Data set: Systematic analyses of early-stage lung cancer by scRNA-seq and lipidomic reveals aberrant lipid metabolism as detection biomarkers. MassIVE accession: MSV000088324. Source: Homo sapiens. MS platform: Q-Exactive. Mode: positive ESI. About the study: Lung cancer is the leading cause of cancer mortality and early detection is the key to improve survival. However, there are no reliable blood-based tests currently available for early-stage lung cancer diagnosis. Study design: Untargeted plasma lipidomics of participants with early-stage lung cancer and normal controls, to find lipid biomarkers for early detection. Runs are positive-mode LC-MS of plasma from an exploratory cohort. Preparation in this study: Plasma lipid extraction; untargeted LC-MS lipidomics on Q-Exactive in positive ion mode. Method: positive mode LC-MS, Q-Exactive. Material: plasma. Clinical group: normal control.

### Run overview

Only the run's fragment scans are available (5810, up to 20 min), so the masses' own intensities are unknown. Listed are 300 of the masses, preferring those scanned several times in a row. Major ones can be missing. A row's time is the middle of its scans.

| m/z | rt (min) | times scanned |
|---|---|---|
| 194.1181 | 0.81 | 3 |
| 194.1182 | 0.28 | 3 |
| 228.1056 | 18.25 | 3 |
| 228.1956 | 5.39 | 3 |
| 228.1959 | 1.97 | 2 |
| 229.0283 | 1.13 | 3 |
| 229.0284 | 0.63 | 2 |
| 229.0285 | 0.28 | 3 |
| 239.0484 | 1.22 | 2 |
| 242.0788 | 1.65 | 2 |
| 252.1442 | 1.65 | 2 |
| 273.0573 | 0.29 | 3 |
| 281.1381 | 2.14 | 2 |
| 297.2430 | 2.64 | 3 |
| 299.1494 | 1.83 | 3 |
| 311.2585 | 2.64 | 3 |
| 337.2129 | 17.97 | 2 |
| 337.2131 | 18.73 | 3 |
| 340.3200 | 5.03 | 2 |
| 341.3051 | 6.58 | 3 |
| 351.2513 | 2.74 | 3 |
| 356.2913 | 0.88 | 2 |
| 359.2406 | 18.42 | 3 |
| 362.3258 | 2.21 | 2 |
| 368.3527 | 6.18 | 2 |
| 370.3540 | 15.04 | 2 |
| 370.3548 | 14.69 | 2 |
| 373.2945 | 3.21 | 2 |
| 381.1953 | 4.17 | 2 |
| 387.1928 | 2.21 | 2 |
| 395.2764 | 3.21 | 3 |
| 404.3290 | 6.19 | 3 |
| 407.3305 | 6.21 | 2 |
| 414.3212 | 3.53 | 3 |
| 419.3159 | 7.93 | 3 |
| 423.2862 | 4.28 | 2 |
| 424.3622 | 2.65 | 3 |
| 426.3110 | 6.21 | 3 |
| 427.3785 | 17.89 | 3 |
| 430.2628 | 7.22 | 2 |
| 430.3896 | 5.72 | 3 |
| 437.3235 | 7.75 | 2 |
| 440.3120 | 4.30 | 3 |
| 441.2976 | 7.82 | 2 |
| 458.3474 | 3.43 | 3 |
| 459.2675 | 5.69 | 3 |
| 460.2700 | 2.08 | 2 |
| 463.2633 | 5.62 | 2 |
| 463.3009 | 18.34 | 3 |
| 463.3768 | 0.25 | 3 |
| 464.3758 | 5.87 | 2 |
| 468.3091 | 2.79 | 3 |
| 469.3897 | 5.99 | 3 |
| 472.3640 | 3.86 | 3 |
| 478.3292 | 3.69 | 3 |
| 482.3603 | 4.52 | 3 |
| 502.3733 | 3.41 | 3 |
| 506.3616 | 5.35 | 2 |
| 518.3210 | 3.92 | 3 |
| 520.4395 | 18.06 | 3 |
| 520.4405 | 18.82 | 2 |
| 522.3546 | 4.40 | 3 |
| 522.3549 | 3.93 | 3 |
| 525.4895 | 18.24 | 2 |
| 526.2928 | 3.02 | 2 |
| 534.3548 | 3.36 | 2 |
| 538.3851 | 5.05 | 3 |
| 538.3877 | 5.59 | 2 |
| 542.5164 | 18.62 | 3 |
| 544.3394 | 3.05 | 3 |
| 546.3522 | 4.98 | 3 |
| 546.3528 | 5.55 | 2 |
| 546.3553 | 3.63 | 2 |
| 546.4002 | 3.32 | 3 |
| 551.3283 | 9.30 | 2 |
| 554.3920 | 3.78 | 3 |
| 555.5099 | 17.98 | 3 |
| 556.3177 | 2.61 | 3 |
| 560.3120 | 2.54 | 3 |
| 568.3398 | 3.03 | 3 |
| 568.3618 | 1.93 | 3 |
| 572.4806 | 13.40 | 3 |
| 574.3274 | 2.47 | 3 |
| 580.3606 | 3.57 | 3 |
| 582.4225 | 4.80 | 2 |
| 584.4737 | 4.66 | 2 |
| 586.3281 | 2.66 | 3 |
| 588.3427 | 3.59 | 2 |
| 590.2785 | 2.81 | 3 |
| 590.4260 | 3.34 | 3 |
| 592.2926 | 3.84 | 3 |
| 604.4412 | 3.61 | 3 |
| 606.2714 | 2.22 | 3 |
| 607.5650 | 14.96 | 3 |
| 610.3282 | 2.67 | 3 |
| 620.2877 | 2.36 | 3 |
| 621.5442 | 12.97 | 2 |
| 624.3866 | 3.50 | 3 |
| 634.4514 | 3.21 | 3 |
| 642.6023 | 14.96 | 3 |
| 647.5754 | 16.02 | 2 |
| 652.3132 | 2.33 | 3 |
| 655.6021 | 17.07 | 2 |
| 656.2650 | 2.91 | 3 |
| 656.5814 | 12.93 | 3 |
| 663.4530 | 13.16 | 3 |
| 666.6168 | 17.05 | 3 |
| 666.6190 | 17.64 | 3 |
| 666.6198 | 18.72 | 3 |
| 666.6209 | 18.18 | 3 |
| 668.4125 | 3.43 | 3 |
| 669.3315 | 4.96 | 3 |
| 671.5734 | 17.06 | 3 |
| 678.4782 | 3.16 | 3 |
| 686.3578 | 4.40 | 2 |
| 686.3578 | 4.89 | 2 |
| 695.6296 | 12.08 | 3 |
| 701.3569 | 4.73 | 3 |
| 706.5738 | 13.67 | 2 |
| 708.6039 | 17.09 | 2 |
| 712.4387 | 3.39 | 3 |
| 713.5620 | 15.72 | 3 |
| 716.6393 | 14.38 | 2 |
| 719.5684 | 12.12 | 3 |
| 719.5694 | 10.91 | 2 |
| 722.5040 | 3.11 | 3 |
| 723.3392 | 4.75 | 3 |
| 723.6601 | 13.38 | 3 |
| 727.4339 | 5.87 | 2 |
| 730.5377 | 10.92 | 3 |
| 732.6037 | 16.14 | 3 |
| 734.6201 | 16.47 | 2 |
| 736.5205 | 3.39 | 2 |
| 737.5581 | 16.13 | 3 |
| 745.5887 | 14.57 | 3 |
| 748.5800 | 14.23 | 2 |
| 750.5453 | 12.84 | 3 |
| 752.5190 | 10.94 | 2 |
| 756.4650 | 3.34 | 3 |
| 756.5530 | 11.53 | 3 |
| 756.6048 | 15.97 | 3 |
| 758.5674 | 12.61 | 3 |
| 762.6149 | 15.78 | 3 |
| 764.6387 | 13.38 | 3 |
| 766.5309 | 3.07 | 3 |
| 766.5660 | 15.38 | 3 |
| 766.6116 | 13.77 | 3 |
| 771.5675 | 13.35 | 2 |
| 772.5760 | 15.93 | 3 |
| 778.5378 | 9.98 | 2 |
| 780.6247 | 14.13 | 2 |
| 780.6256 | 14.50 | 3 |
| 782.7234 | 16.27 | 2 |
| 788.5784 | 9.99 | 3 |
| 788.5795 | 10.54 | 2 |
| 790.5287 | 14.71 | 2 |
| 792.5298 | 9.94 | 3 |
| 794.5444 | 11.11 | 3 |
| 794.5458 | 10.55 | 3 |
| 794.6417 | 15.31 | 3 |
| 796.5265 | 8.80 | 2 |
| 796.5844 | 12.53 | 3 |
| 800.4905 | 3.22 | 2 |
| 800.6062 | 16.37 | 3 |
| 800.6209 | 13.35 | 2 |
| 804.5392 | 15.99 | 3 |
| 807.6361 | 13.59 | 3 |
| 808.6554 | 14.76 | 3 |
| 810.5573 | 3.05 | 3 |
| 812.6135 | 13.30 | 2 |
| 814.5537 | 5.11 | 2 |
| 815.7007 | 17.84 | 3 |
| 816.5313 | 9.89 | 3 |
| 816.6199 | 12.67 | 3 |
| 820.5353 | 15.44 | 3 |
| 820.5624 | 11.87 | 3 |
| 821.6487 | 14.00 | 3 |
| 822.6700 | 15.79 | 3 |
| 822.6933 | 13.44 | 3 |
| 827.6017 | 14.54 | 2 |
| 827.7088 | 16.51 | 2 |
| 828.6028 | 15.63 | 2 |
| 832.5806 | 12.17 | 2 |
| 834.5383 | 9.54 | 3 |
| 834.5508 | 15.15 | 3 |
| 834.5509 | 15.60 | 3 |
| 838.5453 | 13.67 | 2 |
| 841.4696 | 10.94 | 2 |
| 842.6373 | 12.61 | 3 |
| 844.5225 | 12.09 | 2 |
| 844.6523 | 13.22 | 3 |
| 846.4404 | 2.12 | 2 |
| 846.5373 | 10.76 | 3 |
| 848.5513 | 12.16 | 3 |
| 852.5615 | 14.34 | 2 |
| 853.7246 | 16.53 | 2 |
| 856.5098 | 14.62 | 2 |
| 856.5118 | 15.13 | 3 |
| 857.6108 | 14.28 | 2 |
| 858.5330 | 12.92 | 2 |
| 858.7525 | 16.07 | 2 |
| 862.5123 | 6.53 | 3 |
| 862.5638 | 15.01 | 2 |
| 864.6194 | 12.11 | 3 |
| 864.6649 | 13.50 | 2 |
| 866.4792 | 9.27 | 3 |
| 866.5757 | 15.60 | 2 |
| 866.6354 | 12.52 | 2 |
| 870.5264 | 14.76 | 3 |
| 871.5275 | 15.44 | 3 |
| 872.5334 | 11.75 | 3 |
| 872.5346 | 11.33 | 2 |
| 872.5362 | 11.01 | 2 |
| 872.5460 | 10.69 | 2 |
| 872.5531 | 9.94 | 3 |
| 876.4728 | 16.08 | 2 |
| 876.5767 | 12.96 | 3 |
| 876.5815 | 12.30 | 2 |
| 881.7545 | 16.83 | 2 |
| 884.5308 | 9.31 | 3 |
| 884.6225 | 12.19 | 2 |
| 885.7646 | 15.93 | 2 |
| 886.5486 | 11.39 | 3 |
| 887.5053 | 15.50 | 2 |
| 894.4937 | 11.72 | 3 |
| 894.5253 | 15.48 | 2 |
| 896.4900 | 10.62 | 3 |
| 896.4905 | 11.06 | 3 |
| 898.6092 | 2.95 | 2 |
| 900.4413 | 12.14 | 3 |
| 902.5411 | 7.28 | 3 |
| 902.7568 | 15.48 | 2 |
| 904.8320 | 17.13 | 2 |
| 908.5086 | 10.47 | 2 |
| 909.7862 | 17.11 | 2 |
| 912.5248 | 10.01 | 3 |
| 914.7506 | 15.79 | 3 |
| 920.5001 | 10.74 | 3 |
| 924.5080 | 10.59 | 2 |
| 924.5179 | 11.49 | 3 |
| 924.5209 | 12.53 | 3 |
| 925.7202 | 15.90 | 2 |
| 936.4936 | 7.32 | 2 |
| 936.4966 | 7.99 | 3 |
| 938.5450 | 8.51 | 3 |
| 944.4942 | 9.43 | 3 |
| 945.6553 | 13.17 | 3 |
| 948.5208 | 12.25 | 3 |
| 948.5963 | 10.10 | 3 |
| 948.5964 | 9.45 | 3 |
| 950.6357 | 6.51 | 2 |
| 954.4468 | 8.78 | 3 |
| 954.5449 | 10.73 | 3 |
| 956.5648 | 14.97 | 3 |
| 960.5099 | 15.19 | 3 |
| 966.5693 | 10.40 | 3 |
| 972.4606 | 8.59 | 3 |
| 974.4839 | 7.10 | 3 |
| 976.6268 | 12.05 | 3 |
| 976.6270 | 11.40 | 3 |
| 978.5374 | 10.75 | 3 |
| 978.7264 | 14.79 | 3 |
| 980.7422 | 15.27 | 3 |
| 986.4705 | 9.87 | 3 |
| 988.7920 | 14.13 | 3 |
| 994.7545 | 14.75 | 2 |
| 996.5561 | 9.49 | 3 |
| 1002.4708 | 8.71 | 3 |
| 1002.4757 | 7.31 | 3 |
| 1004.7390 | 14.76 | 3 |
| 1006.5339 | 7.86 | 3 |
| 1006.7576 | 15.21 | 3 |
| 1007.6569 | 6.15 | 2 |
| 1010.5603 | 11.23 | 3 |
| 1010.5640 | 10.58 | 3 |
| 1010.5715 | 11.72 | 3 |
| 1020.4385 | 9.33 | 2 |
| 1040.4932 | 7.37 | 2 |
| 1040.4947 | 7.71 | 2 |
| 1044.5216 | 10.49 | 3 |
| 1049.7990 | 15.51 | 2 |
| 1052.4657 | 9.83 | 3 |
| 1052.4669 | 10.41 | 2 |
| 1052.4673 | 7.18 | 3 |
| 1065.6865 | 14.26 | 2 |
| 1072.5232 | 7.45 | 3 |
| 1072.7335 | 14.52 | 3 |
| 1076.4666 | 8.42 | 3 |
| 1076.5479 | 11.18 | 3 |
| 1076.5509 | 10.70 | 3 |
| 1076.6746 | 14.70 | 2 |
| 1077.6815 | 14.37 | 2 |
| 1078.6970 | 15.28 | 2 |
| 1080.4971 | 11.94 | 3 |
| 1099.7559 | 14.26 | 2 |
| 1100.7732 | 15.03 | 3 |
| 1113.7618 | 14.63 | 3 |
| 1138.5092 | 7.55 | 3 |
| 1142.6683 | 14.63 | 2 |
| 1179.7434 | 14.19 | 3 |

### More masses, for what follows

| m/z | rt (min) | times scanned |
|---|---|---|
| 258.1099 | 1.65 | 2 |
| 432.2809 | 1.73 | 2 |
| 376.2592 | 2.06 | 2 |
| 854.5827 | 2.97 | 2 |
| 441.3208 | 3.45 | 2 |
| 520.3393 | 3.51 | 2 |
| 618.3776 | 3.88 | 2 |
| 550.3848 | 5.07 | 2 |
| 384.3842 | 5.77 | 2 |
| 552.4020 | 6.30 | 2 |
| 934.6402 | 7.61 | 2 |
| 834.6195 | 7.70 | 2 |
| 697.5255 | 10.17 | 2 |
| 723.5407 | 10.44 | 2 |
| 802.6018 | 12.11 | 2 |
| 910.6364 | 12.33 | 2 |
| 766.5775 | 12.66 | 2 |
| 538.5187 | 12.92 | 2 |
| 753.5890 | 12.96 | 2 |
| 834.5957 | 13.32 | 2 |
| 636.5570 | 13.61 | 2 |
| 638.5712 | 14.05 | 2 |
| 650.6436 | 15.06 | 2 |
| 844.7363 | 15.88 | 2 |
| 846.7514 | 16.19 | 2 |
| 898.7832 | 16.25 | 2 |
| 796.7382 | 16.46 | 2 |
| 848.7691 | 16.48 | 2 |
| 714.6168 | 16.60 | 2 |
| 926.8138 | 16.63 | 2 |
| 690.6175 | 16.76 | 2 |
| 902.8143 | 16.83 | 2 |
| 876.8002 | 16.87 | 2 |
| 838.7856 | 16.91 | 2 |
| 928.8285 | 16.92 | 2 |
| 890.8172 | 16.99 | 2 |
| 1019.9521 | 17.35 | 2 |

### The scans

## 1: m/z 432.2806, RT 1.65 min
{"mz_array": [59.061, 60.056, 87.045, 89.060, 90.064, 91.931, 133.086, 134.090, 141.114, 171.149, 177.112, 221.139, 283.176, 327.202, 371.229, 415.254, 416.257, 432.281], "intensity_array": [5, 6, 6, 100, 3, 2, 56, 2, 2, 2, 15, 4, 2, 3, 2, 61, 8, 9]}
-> [M+NH4]+ of C18H38O10, probably Nonaethylene glycol, OCCOCCOCCOCCOCCOCCOCCOCCOCCO. Estimated probability 0.87. Class: Organooxygen compounds.
Possible structures for C18H38O10 [M+NH4]+ (probability):
Nonaethylene glycol, OCCOCCOCCOCCOCCOCCOCCOCCOCCO (87%)
not listed (13%)

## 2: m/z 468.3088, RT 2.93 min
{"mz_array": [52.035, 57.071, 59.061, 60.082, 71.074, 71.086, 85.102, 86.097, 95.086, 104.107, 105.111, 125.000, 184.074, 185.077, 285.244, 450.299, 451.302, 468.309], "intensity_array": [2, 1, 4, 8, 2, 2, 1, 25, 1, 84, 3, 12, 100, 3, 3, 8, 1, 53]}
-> Assigned ions: 450.299 C22H45NO6P+, 125.000 C2H6O4P+, 104.107 C5H14NO+, 86.097 C5H12N+. LPC 14:0, C22H46NO7P, [M+H]+; lysophosphatidylcholine by its class-specific fragments. Branching and the place of the chain on the backbone are not determined.

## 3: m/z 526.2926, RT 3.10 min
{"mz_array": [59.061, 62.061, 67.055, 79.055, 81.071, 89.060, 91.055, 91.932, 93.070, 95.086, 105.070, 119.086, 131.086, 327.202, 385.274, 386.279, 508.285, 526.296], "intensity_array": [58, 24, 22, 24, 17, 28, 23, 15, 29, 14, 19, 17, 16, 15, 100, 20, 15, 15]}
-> Lipid: LPE 22:6 (C27H44NO7P, [M+H]+). The chain is known only by its carbons and double bonds.

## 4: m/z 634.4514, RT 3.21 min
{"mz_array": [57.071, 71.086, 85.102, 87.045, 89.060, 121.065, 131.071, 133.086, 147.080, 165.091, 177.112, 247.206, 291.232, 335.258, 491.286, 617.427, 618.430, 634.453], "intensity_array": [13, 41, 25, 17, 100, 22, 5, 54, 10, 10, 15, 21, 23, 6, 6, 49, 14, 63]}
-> Level 2: Nonoxynol-9 | C33H60O10 | [M+NH4]+ | CCCCCCCCCc1ccc(OCCOCCOCCOCCOCCOCCOCCOCCOCCO)cc1. Class: Phenol ethers.

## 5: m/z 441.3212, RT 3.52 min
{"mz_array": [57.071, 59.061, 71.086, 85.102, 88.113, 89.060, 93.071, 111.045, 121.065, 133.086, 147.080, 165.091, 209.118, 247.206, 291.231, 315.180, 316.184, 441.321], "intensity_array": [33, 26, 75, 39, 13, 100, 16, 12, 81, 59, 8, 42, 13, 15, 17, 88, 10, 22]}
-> [M+H]+ of C25H44O6; a weak lead is CCCCCCC(C)(C)c1ccc(OCCOCCOCCOCCOCCO)cc1 or something close to it. Estimated probability 0.51. Class: Benzene and substituted derivatives.
Possible structures for C25H44O6 [M+H]+ (probability):
CCCCCCC(C)(C)c1ccc(OCCOCCOCCOCCOCCO)cc1 (19%)
CCCCCCCCCc1ccc(OCCOCCOCCOCCOCCO)cc1 (13%)
not listed (68%)

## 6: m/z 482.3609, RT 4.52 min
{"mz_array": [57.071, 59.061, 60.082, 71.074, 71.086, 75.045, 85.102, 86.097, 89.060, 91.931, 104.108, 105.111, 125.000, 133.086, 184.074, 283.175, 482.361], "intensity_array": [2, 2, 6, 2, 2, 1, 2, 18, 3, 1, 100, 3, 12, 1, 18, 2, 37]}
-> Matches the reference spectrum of LPC O-16:0: C24H52NO6P, ion [M+H]+. Branching and the place of the chain on the backbone are not determined. Belongs to ether lysophosphatidylcholine.

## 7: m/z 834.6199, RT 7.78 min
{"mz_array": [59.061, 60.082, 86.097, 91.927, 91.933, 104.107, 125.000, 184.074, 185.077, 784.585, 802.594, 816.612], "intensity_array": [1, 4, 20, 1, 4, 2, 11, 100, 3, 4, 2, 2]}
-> A weak lead: PC 37:1;O2, C45H88NO10P, [M+H]+. Estimated probability 0.50.

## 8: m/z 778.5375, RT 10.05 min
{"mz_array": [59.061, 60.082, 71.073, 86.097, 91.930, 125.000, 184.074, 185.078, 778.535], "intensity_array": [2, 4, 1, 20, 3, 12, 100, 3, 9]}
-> Level 3: PC 36:6 | C44H76NO8P | [M+H]+. Sum composition; the individual chains are not resolved.

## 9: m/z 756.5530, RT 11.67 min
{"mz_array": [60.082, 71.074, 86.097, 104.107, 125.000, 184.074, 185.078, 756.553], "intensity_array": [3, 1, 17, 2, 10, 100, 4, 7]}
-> [M+H]+ of PC 34:3, C42H78NO8P (rule-based lipid annotation). Only the total of carbons and double bonds is known.

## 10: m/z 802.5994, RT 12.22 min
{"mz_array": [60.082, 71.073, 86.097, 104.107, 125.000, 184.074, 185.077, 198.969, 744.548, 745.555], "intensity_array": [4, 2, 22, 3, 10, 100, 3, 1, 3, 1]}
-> A weak lead: PC 36:2;O, C44H84NO9P, [M+H]+. This scan alone may not settle the call. Estimated probability 0.52.

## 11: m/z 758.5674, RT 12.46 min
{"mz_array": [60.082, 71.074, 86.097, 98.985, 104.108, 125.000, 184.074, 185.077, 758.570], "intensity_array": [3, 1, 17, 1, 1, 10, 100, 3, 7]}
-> Assigned ions: 125.000 C2H6O4P+, 86.097 C5H12N+. PC 34:2, C42H80NO8P, [M+H]+; phosphatidylcholine by its class-specific fragments.

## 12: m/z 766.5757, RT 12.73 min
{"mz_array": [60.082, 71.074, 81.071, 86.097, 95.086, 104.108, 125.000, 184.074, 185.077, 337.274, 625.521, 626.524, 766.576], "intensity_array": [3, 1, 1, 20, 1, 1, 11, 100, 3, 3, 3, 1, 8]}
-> Lipid: PC O-36:5 (C44H80NO7P, [M+H]+).

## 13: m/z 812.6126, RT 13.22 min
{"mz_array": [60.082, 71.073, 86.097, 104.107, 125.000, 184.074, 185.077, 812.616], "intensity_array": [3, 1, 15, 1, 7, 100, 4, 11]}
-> Fragments: 125.000 C2H6O4P+, 86.097 C5H12N+. Fragments are those of a phosphatidylcholine. Mass fits PC 38:3, C46H86NO8P, as [M+H]+. Only the total of carbons and double bonds is known.

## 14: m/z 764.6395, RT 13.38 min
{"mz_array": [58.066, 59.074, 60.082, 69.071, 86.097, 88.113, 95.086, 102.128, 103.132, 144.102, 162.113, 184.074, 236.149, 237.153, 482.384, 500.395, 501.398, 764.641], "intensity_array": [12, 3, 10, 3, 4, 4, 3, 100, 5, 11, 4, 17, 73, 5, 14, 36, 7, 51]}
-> Fragments: 500.395 C28H54NO6+, 236.149 C10H22NO5+, 102.128 C6H16N+. Level 3: DGTS 36:2 | C46H85NO7 | [M+H]+.

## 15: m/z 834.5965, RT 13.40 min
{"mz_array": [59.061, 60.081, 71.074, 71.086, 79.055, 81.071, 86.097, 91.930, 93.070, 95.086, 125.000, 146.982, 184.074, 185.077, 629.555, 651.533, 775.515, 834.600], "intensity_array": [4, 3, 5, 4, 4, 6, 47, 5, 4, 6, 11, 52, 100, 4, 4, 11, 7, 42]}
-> Comes out with scan 13, and together they fit one molecule, C46H86NO8P, as [M+H]+ there and [M+Na]+ here. Going by this scan only: Lipid PC 40:6 (C48H84NO8P, [M+H]+); chains and positions are not fixed. Estimated probability 0.95.

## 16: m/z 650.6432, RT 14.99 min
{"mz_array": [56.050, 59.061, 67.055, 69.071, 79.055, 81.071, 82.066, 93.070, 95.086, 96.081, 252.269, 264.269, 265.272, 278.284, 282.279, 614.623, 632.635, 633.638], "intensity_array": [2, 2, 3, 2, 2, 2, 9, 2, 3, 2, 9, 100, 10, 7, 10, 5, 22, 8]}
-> Assigned ions: 632.635 C42H82NO2+, 282.279 C18H36NO+, 264.269 C18H34N+. Level 3: Cer 18:1;O2/24:0 | C42H83NO3 | [M+H]+.

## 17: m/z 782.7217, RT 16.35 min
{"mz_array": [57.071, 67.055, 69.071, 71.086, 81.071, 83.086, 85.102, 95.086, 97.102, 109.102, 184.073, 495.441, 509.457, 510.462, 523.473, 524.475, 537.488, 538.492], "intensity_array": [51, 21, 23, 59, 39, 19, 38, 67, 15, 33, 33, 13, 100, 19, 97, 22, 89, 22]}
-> Peaks explained: 537.488 C34H65O4+, 523.473 C33H63O4+, 509.457 C32H61O4+, 95.086 C7H11+. Level 3: TG 45:0 | C48H92O6 | [M+NH4]+.

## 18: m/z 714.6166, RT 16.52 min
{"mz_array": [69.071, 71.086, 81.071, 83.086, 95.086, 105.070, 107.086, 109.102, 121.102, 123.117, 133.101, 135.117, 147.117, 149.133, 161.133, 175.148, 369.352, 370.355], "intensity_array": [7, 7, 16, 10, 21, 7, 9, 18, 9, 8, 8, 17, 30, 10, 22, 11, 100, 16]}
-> CE 22:6, C49H76O2, [M+NH4]+; cholesteryl ester by its class-specific fragments. Double-bond position and branching are not determined.

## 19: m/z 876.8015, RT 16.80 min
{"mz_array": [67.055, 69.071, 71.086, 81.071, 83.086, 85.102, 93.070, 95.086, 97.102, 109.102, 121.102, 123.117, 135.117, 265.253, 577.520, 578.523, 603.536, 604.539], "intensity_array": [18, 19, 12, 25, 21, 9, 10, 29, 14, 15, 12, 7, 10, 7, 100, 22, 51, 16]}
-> Fragment formulas: 603.536 C39H71O4+, 577.520 C37H69O4+, 95.086 C7H11+, 81.071 C6H9+. Level 3: TG 52:2 | C55H102O6 | [M+NH4]+. Only the total of carbons and double bonds is known.

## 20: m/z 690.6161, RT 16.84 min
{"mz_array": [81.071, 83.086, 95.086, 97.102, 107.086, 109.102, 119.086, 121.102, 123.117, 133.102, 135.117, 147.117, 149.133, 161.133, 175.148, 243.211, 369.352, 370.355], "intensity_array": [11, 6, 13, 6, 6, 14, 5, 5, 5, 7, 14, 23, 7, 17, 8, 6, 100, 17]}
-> Fragment formulas: 369.352 C27H45+, 161.133 C12H17+, 147.117 C11H15+, 135.117 C10H15+. CE 20:4, C47H76O2, [M+NH4]+; cholesteryl ester by its class-specific fragments. Double-bond position and branching are not determined.

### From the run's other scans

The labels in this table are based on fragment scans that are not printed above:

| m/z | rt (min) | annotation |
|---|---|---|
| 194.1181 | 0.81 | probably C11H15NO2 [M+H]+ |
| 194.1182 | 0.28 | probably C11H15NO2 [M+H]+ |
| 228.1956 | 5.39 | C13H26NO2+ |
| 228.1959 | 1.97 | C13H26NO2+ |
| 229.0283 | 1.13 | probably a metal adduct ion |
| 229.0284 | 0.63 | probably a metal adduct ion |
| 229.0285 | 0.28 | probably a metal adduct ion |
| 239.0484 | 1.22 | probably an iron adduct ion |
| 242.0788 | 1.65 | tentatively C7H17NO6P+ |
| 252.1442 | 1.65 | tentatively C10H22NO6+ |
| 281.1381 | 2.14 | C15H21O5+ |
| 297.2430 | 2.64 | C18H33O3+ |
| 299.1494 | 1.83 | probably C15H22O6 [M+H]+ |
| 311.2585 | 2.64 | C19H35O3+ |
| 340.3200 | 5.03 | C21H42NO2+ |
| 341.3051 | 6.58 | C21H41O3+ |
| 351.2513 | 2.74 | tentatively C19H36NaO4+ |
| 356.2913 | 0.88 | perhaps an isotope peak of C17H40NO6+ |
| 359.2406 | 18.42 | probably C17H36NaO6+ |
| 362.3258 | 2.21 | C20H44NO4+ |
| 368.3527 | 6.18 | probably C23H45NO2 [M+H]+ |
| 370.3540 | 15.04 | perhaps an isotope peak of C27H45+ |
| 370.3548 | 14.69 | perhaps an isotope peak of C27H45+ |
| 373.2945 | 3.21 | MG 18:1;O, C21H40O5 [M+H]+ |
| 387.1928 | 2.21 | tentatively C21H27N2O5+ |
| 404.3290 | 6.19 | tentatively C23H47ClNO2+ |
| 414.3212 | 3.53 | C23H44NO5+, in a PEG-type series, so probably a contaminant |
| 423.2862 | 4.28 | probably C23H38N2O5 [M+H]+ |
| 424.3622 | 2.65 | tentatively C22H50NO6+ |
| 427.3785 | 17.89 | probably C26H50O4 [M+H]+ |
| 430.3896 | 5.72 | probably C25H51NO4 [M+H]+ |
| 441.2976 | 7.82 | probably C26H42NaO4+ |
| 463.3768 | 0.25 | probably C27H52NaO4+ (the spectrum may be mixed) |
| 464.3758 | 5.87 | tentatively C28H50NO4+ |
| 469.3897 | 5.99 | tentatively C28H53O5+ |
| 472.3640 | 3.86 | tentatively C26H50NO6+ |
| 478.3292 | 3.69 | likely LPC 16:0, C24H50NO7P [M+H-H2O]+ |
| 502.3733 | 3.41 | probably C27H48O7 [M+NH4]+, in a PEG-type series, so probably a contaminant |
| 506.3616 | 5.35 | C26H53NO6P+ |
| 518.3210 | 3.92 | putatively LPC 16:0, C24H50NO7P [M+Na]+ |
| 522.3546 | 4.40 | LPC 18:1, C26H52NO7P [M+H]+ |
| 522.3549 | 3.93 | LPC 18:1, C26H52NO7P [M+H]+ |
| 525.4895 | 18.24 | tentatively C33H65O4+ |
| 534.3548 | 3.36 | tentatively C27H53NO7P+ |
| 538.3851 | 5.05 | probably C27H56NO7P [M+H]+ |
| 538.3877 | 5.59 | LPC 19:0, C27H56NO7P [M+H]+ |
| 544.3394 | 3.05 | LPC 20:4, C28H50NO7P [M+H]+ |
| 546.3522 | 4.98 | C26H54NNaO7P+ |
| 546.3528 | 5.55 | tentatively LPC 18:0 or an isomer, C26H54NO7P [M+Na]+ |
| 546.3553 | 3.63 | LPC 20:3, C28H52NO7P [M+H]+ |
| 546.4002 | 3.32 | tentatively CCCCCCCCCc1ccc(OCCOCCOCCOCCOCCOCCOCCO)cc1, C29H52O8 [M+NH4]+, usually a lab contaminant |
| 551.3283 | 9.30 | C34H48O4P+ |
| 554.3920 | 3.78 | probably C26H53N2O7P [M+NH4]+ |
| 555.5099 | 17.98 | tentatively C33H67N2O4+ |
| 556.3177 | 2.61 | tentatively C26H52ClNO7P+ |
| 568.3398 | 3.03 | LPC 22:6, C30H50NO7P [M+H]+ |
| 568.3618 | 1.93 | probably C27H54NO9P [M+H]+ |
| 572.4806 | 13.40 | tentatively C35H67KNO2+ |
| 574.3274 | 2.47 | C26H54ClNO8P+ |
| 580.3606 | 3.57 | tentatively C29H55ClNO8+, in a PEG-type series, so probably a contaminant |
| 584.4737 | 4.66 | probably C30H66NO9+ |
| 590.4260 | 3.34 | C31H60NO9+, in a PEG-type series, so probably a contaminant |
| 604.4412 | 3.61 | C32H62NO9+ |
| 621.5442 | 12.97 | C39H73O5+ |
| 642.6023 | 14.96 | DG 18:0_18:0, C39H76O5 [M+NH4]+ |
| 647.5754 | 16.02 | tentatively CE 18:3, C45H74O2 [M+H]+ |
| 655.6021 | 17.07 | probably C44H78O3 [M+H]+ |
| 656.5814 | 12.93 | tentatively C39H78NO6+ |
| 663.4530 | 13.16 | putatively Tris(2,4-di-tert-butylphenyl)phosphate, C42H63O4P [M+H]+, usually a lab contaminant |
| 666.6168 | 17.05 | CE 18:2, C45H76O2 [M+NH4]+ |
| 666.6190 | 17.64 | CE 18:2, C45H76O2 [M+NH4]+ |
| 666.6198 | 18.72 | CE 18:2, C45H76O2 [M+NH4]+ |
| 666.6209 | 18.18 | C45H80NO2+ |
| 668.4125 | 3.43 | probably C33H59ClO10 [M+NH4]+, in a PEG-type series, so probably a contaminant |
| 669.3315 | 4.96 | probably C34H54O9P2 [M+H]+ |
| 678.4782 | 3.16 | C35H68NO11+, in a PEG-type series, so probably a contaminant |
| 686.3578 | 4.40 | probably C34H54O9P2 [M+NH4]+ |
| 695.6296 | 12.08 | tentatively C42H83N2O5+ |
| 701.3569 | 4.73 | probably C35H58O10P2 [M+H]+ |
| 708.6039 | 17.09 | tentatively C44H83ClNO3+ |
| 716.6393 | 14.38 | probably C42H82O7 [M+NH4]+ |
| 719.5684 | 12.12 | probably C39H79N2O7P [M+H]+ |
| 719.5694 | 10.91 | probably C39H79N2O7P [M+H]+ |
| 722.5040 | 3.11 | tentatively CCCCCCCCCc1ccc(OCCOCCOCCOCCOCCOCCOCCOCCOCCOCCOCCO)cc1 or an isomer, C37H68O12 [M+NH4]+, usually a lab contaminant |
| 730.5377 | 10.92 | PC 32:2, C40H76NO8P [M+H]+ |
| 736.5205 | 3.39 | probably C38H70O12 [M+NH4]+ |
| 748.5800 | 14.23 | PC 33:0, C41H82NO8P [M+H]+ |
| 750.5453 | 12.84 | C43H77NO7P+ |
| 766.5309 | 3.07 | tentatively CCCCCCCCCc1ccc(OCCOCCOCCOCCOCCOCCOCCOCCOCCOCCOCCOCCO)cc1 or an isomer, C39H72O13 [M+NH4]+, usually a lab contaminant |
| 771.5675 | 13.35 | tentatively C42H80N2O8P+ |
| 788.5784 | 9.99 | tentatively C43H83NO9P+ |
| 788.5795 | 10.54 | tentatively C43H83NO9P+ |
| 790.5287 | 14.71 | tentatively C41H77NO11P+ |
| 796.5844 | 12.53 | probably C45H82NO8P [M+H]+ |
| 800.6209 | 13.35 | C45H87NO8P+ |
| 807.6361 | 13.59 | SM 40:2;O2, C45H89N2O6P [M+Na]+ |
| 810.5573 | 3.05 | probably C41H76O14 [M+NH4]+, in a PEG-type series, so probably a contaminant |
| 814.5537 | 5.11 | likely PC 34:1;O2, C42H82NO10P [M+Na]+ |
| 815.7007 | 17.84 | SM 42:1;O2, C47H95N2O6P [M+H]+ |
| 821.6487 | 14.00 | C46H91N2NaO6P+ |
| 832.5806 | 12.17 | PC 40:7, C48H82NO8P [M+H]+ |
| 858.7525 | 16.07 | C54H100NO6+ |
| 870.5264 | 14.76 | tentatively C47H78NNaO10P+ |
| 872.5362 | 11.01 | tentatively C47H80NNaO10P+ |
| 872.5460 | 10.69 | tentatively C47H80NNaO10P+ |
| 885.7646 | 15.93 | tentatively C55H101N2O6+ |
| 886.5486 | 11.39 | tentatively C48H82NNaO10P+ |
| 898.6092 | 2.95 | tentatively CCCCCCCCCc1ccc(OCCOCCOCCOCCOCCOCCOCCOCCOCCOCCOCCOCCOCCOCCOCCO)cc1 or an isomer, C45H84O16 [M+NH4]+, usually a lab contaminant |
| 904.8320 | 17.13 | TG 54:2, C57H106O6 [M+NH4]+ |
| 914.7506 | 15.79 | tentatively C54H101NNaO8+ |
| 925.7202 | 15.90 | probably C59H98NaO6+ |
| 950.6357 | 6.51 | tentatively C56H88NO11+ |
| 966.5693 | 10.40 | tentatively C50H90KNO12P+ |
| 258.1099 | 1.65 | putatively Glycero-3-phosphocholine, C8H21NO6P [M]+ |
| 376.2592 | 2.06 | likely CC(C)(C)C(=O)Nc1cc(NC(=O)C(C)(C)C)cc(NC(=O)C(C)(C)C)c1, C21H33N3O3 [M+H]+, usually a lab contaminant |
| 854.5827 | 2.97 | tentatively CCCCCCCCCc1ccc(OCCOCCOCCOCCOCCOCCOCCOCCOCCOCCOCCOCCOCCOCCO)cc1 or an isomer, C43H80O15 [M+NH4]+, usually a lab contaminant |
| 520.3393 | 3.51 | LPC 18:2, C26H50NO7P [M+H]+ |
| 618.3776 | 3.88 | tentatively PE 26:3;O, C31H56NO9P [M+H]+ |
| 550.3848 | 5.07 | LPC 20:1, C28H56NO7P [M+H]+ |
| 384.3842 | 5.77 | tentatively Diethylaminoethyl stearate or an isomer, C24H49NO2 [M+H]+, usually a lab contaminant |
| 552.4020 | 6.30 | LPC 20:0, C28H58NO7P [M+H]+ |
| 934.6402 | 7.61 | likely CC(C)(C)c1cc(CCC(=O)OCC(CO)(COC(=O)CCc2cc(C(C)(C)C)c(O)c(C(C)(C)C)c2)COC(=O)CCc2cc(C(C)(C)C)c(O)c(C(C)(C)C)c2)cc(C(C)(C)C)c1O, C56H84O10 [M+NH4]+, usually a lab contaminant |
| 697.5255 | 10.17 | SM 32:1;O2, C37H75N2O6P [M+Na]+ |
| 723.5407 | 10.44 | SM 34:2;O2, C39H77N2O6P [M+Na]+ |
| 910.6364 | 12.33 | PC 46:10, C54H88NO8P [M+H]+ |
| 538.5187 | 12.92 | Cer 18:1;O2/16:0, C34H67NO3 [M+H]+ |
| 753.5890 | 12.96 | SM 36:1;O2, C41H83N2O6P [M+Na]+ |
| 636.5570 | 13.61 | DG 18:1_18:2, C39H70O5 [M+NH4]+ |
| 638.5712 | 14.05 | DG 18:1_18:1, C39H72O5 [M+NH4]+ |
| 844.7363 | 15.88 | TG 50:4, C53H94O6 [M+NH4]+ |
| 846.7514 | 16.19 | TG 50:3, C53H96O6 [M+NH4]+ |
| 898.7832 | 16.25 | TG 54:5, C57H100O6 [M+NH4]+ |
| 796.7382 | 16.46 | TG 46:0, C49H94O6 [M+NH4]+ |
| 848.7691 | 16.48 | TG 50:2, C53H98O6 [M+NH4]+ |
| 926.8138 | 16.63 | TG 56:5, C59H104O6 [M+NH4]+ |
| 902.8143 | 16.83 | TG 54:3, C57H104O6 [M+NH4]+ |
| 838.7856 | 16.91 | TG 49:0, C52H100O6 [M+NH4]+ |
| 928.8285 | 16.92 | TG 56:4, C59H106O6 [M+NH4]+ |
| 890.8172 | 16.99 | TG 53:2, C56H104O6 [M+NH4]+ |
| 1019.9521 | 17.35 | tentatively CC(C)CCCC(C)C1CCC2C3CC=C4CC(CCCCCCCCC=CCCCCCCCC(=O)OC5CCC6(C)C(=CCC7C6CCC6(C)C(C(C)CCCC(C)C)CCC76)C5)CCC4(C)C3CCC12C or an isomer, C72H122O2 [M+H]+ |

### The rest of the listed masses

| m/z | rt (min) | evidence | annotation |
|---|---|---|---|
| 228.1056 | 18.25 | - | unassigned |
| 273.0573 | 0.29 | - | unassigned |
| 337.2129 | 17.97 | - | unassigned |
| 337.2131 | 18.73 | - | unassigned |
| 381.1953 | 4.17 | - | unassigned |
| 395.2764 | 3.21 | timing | probably [M+Na]+ of the molecule that gives 373.2945 (MG 18:1;O) |
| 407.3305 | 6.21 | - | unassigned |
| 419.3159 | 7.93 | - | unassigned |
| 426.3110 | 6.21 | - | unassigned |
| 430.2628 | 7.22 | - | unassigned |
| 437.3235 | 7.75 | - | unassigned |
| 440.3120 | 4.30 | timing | probably [M+NH4]+ of the molecule that gives 423.2862 (C23H38N2O5) |
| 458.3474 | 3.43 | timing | probably [M+NH4]+ of the molecule that gives 441.3208 (tentatively CCCCCCC(C)(C)c1ccc(OCCOCCOCCOCCOCCO)cc1 or an isomer), usually a lab contaminant |
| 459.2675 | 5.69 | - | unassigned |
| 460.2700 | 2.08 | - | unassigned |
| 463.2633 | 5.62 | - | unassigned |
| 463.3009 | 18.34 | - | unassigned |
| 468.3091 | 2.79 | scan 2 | LPC 14:0, C22H46NO7P [M+H]+ |
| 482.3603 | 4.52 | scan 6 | putatively LPC O-16:0, C24H52NO6P [M+H]+ |
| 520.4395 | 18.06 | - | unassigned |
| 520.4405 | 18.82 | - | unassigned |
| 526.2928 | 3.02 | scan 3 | LPE 22:6, C27H44NO7P [M+H]+ |
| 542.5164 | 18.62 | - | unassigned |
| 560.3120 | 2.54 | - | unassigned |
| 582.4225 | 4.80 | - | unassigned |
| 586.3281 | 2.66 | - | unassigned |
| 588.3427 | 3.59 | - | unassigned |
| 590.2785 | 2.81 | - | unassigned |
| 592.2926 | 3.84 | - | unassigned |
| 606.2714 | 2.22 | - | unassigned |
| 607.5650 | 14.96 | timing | probably [M+H-H2O]+ of the molecule that gives 642.6023 (DG 18:0_18:0) |
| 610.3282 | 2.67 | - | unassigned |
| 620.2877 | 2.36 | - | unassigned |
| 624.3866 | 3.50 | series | probably an ethoxylated polymer, one of a series 44.026 Da apart in neutral mass |
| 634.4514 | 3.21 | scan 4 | putatively Nonoxynol-9, C33H60O10 [M+NH4]+, usually a lab contaminant |
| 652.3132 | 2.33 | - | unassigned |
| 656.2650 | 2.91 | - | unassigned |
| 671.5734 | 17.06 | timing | probably [M+Na]+ of the molecule that gives 666.6168 (CE 18:2) |
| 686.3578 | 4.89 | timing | probably [M+NH4]+ of the molecule that gives 669.3315 (C34H54O9P2) |
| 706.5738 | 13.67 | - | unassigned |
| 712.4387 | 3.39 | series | probably an ethoxylated polymer, one of a series 44.026 Da apart in neutral mass |
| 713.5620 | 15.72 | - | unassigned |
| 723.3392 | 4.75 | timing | probably [M+Na]+ of the molecule that gives 701.3569 (C35H58O10P2) |
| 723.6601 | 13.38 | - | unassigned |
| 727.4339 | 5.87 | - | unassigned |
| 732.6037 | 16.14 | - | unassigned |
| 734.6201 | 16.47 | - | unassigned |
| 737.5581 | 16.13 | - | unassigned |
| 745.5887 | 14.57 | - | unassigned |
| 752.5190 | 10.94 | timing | probably [M+Na]+ of the molecule that gives 730.5377 (PC 32:2) |
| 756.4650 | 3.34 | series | probably an ethoxylated polymer, one of a series 44.026 Da apart in neutral mass |
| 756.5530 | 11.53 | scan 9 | PC 34:3, C42H78NO8P [M+H]+ |
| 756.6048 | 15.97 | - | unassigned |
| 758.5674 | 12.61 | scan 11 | PC 34:2, C42H80NO8P [M+H]+ |
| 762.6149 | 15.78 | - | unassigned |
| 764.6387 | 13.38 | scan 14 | DGTS 36:2, C46H85NO7 [M+H]+ |
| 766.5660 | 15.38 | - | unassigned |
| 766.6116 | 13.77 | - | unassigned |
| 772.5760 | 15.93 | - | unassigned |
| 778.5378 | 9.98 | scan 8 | PC 36:6, C44H76NO8P [M+H]+ |
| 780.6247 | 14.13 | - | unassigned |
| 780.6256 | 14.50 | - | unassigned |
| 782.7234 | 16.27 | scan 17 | TG 45:0, C48H92O6 [M+NH4]+ |
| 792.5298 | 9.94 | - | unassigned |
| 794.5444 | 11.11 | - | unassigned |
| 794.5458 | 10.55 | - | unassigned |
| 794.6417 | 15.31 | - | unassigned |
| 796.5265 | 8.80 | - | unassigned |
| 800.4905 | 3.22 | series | probably an ethoxylated polymer, one of a series 44.026 Da apart in neutral mass |
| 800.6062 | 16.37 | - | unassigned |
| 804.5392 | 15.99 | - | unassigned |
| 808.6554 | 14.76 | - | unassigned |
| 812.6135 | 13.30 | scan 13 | PC 38:3, C46H86NO8P [M+H]+ |
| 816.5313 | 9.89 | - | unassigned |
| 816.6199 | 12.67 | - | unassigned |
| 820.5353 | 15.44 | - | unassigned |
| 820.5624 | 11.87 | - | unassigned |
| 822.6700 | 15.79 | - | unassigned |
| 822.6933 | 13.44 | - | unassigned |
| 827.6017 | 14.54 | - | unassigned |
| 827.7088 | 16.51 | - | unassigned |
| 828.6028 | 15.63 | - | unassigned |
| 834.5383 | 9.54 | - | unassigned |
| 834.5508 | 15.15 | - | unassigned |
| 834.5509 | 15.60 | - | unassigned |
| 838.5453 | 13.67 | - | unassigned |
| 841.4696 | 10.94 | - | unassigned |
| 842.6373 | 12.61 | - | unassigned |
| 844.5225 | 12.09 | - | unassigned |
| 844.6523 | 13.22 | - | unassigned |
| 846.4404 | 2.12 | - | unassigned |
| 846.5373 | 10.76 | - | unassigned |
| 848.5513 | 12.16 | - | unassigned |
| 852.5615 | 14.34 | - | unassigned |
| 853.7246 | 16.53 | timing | probably [M+Na]+ of the molecule that gives 848.7691 (TG 50:2) |
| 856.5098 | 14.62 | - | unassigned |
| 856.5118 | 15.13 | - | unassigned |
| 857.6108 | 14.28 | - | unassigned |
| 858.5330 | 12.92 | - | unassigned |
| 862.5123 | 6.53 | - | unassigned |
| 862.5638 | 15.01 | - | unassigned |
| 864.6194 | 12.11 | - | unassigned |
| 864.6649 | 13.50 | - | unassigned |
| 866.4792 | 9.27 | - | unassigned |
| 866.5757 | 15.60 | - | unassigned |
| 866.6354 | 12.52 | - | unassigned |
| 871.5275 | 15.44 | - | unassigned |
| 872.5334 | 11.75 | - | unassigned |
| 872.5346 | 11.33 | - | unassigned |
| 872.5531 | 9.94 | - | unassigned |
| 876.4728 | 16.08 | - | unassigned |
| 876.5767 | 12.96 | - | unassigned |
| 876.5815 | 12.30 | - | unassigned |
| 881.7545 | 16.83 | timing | probably [M+Na]+ of the molecule that gives 876.8002 (TG 52:2) |
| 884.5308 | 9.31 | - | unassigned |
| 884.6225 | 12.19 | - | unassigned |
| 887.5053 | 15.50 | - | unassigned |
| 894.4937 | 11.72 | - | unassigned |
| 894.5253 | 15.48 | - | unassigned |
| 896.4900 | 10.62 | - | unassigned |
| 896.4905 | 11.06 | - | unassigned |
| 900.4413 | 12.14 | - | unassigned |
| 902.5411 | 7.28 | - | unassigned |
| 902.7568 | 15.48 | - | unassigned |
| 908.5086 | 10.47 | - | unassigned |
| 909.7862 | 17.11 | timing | probably [M+Na]+ of the molecule that gives 904.8320 (TG 54:2) |
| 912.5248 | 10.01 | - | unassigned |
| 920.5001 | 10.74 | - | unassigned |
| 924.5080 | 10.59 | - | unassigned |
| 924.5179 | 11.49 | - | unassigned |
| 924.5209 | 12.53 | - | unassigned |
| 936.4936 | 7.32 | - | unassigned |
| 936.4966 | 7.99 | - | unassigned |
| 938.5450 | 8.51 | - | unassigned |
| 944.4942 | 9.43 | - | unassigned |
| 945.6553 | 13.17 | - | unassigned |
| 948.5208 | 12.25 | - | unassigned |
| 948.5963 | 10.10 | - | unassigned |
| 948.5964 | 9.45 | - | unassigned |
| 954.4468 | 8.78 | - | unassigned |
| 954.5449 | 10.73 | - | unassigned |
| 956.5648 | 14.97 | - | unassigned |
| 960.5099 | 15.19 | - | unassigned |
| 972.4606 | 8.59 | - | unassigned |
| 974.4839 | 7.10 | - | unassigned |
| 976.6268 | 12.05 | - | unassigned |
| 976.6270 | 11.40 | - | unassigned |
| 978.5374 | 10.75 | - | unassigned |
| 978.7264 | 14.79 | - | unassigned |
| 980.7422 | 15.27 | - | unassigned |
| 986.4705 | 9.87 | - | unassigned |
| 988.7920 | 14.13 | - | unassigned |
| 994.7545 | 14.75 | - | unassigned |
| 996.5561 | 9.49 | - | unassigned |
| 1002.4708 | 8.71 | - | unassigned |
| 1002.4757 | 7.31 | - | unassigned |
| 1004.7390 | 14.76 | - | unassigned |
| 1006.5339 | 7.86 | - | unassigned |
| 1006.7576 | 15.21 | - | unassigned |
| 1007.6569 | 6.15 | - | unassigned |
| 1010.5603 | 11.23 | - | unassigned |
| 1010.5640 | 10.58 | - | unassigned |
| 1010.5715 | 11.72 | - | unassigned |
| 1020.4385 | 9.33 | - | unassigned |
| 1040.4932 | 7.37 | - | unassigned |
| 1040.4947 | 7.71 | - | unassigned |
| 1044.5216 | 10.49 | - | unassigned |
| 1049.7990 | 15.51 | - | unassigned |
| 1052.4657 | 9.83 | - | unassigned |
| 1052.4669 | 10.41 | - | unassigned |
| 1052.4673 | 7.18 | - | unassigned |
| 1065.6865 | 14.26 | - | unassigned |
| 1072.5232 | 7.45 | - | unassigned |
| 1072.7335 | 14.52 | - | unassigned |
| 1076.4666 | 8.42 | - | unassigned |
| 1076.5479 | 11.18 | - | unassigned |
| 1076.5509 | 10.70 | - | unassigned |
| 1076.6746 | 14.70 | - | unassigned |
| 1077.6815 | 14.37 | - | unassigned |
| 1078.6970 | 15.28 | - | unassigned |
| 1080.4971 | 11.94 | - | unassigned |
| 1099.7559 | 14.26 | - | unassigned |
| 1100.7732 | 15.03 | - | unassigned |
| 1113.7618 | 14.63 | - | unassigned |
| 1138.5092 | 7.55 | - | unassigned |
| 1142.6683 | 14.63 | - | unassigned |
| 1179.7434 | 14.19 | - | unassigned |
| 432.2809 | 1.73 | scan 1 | likely Nonaethylene glycol, C18H38O10 [M+NH4]+, usually a lab contaminant |
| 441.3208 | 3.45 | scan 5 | tentatively CCCCCCC(C)(C)c1ccc(OCCOCCOCCOCCOCCO)cc1 or an isomer, C25H44O6 [M+H]+, usually a lab contaminant |
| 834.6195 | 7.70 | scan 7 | tentatively PC 37:1;O2, C45H88NO10P [M+H]+ |
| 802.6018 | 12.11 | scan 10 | tentatively PC 36:2;O, C44H84NO9P [M+H]+ |
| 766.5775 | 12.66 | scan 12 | PC O-36:5, C44H80NO7P [M+H]+ |
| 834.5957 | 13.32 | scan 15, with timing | PC 40:6, C48H84NO8P [M+H]+, though it may just be [M+Na]+ of the molecule that gives 812.6135 (PC 38:3) |
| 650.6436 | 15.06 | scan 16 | Cer 18:1;O2/24:0, C42H83NO3 [M+H]+ |
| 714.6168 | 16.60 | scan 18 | CE 22:6, C49H76O2 [M+NH4]+ |
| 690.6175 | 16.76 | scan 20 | CE 20:4, C47H76O2 [M+NH4]+ |
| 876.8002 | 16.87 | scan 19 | TG 52:2, C55H102O6 [M+NH4]+ |

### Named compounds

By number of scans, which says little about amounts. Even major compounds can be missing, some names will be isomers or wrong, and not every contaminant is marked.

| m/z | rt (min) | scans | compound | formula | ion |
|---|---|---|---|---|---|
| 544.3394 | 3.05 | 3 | LPC 20:4 | C28H50NO7P | [M+H]+ |
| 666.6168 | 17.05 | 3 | CE 18:2 | C45H76O2 | [M+NH4]+ |
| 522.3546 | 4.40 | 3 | LPC 18:1 | C26H52NO7P | [M+H]+ |
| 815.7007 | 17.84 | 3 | SM 42:1;O2 | C47H95N2O6P | [M+H]+ |
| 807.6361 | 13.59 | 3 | SM 40:2;O2 | C45H89N2O6P | [M+Na]+ |
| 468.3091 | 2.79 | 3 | LPC 14:0 | C22H46NO7P | [M+H]+ |
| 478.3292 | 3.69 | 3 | likely LPC 16:0 | C24H50NO7P | [M+H-H2O]+ |
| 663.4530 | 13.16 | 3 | putatively Tris(2,4-di-tert-butylphenyl)phosphate, usually a lab contaminant | C42H63O4P | [M+H]+ |
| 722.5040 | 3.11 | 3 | tentatively CCCCCCCCCc1ccc(OCCOCCOCCOCCOCCOCCOCCOCCOCCOCCOCCO)cc1 or an isomer, usually a lab contaminant | C37H68O12 | [M+NH4]+ |
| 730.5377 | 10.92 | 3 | PC 32:2 | C40H76NO8P | [M+H]+ |
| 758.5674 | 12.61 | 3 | PC 34:2 | C42H80NO8P | [M+H]+ |
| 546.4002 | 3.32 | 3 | tentatively CCCCCCCCCc1ccc(OCCOCCOCCOCCOCCOCCOCCO)cc1, usually a lab contaminant | C29H52O8 | [M+NH4]+ |
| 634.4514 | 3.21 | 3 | putatively Nonoxynol-9, usually a lab contaminant | C33H60O10 | [M+NH4]+ |
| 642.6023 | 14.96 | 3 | DG 18:0_18:0 | C39H76O5 | [M+NH4]+ |
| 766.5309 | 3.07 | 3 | tentatively CCCCCCCCCc1ccc(OCCOCCOCCOCCOCCOCCOCCOCCOCCOCCOCCOCCO)cc1 or an isomer, usually a lab contaminant | C39H72O13 | [M+NH4]+ |
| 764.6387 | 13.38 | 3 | DGTS 36:2 | C46H85NO7 | [M+H]+ |
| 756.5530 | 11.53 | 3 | PC 34:3 | C42H78NO8P | [M+H]+ |
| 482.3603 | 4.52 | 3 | putatively LPC O-16:0 | C24H52NO6P | [M+H]+ |
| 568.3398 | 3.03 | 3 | LPC 22:6 | C30H50NO7P | [M+H]+ |
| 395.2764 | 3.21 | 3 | MG 18:1;O | C21H40O5 | probably [M+Na]+ |
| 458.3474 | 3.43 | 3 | tentatively CCCCCCC(C)(C)c1ccc(OCCOCCOCCOCCOCCO)cc1 or an isomer, usually a lab contaminant | C25H44O6 | probably [M+NH4]+ |
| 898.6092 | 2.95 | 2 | tentatively CCCCCCCCCc1ccc(OCCOCCOCCOCCOCCOCCOCCOCCOCCOCCOCCOCCOCCOCCOCCO)cc1 or an isomer, usually a lab contaminant | C45H84O16 | [M+NH4]+ |
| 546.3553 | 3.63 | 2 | LPC 20:3 | C28H52NO7P | [M+H]+ |
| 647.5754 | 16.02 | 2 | tentatively CE 18:3 | C45H74O2 | [M+H]+ |
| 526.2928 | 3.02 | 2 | LPE 22:6 | C27H44NO7P | [M+H]+ |
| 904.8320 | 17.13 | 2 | TG 54:2 | C57H106O6 | [M+NH4]+ |
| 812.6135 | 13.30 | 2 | PC 38:3 | C46H86NO8P | [M+H]+ |
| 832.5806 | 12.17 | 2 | PC 40:7 | C48H82NO8P | [M+H]+ |
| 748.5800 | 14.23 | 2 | PC 33:0 | C41H82NO8P | [M+H]+ |
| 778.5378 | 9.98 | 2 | PC 36:6 | C44H76NO8P | [M+H]+ |
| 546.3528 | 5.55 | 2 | tentatively LPC 18:0 or an isomer | C26H54NO7P | [M+Na]+ |
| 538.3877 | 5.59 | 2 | LPC 19:0 | C27H56NO7P | [M+H]+ |
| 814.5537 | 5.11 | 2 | likely PC 34:1;O2 | C42H82NO10P | [M+Na]+ |
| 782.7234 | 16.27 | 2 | TG 45:0 | C48H92O6 | [M+NH4]+ |
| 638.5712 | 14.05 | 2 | DG 18:1_18:1 | C39H72O5 | [M+NH4]+ |
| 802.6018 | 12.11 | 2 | tentatively PC 36:2;O | C44H84NO9P | [M+H]+ |
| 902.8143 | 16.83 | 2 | TG 54:3 | C57H104O6 | [M+NH4]+ |
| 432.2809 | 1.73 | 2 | likely Nonaethylene glycol, usually a lab contaminant | C18H38O10 | [M+NH4]+ |
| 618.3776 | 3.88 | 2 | tentatively PE 26:3;O | C31H56NO9P | [M+H]+ |
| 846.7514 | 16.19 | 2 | TG 50:3 | C53H96O6 | [M+NH4]+ |
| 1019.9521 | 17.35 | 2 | tentatively CC(C)CCCC(C)C1CCC2C3CC=C4CC(CCCCCCCCC=CCCCCCCCC(=O)OC5CCC6(C)C(=CCC7C6CCC6(C)C(C(C)CCCC(C)C)CCC76)C5)CCC4(C)C3CCC12C or an isomer | C72H122O2 | [M+H]+ |
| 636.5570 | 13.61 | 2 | DG 18:1_18:2 | C39H70O5 | [M+NH4]+ |
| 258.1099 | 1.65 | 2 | putatively Glycero-3-phosphocholine | C8H21NO6P | [M]+ |
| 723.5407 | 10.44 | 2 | SM 34:2;O2 | C39H77N2O6P | [M+Na]+ |
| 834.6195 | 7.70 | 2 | tentatively PC 37:1;O2 | C45H88NO10P | [M+H]+ |
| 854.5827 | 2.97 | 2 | tentatively CCCCCCCCCc1ccc(OCCOCCOCCOCCOCCOCCOCCOCCOCCOCCOCCOCCOCCOCCO)cc1 or an isomer, usually a lab contaminant | C43H80O15 | [M+NH4]+ |
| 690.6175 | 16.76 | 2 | CE 20:4 | C47H76O2 | [M+NH4]+ |
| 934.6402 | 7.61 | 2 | likely CC(C)(C)c1cc(CCC(=O)OCC(CO)(COC(=O)CCc2cc(C(C)(C)C)c(O)c(C(C)(C)C)c2)COC(=O)CCc2cc(C(C)(C)C)c(O)c(C(C)(C)C)c2)cc(C(C)(C)C)c1O, usually a lab contaminant | C56H84O10 | [M+NH4]+ |
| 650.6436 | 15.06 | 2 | Cer 18:1;O2/24:0 | C42H83NO3 | [M+H]+ |
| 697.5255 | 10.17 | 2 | SM 32:1;O2 | C37H75N2O6P | [M+Na]+ |
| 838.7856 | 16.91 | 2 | TG 49:0 | C52H100O6 | [M+NH4]+ |
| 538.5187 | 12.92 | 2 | Cer 18:1;O2/16:0 | C34H67NO3 | [M+H]+ |
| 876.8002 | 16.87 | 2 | TG 52:2 | C55H102O6 | [M+NH4]+ |
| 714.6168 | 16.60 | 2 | CE 22:6 | C49H76O2 | [M+NH4]+ |
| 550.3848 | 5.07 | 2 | LPC 20:1 | C28H56NO7P | [M+H]+ |
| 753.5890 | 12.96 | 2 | SM 36:1;O2 | C41H83N2O6P | [M+Na]+ |
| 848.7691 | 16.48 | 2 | TG 50:2 | C53H98O6 | [M+NH4]+ |
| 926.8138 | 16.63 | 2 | TG 56:5 | C59H104O6 | [M+NH4]+ |
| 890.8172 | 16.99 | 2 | TG 53:2 | C56H104O6 | [M+NH4]+ |
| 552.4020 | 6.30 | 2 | LPC 20:0 | C28H58NO7P | [M+H]+ |
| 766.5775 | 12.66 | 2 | PC O-36:5 | C44H80NO7P | [M+H]+ |
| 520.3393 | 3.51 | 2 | LPC 18:2 | C26H50NO7P | [M+H]+ |
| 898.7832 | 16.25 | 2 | TG 54:5 | C57H100O6 | [M+NH4]+ |
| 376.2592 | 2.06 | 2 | likely CC(C)(C)C(=O)Nc1cc(NC(=O)C(C)(C)C)cc(NC(=O)C(C)(C)C)c1, usually a lab contaminant | C21H33N3O3 | [M+H]+ |
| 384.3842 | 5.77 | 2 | tentatively Diethylaminoethyl stearate or an isomer, usually a lab contaminant | C24H49NO2 | [M+H]+ |
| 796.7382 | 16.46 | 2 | TG 46:0 | C49H94O6 | [M+NH4]+ |
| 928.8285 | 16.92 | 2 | TG 56:4 | C59H106O6 | [M+NH4]+ |
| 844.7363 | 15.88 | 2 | TG 50:4 | C53H94O6 | [M+NH4]+ |
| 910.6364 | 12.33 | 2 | PC 46:10 | C54H88NO8P | [M+H]+ |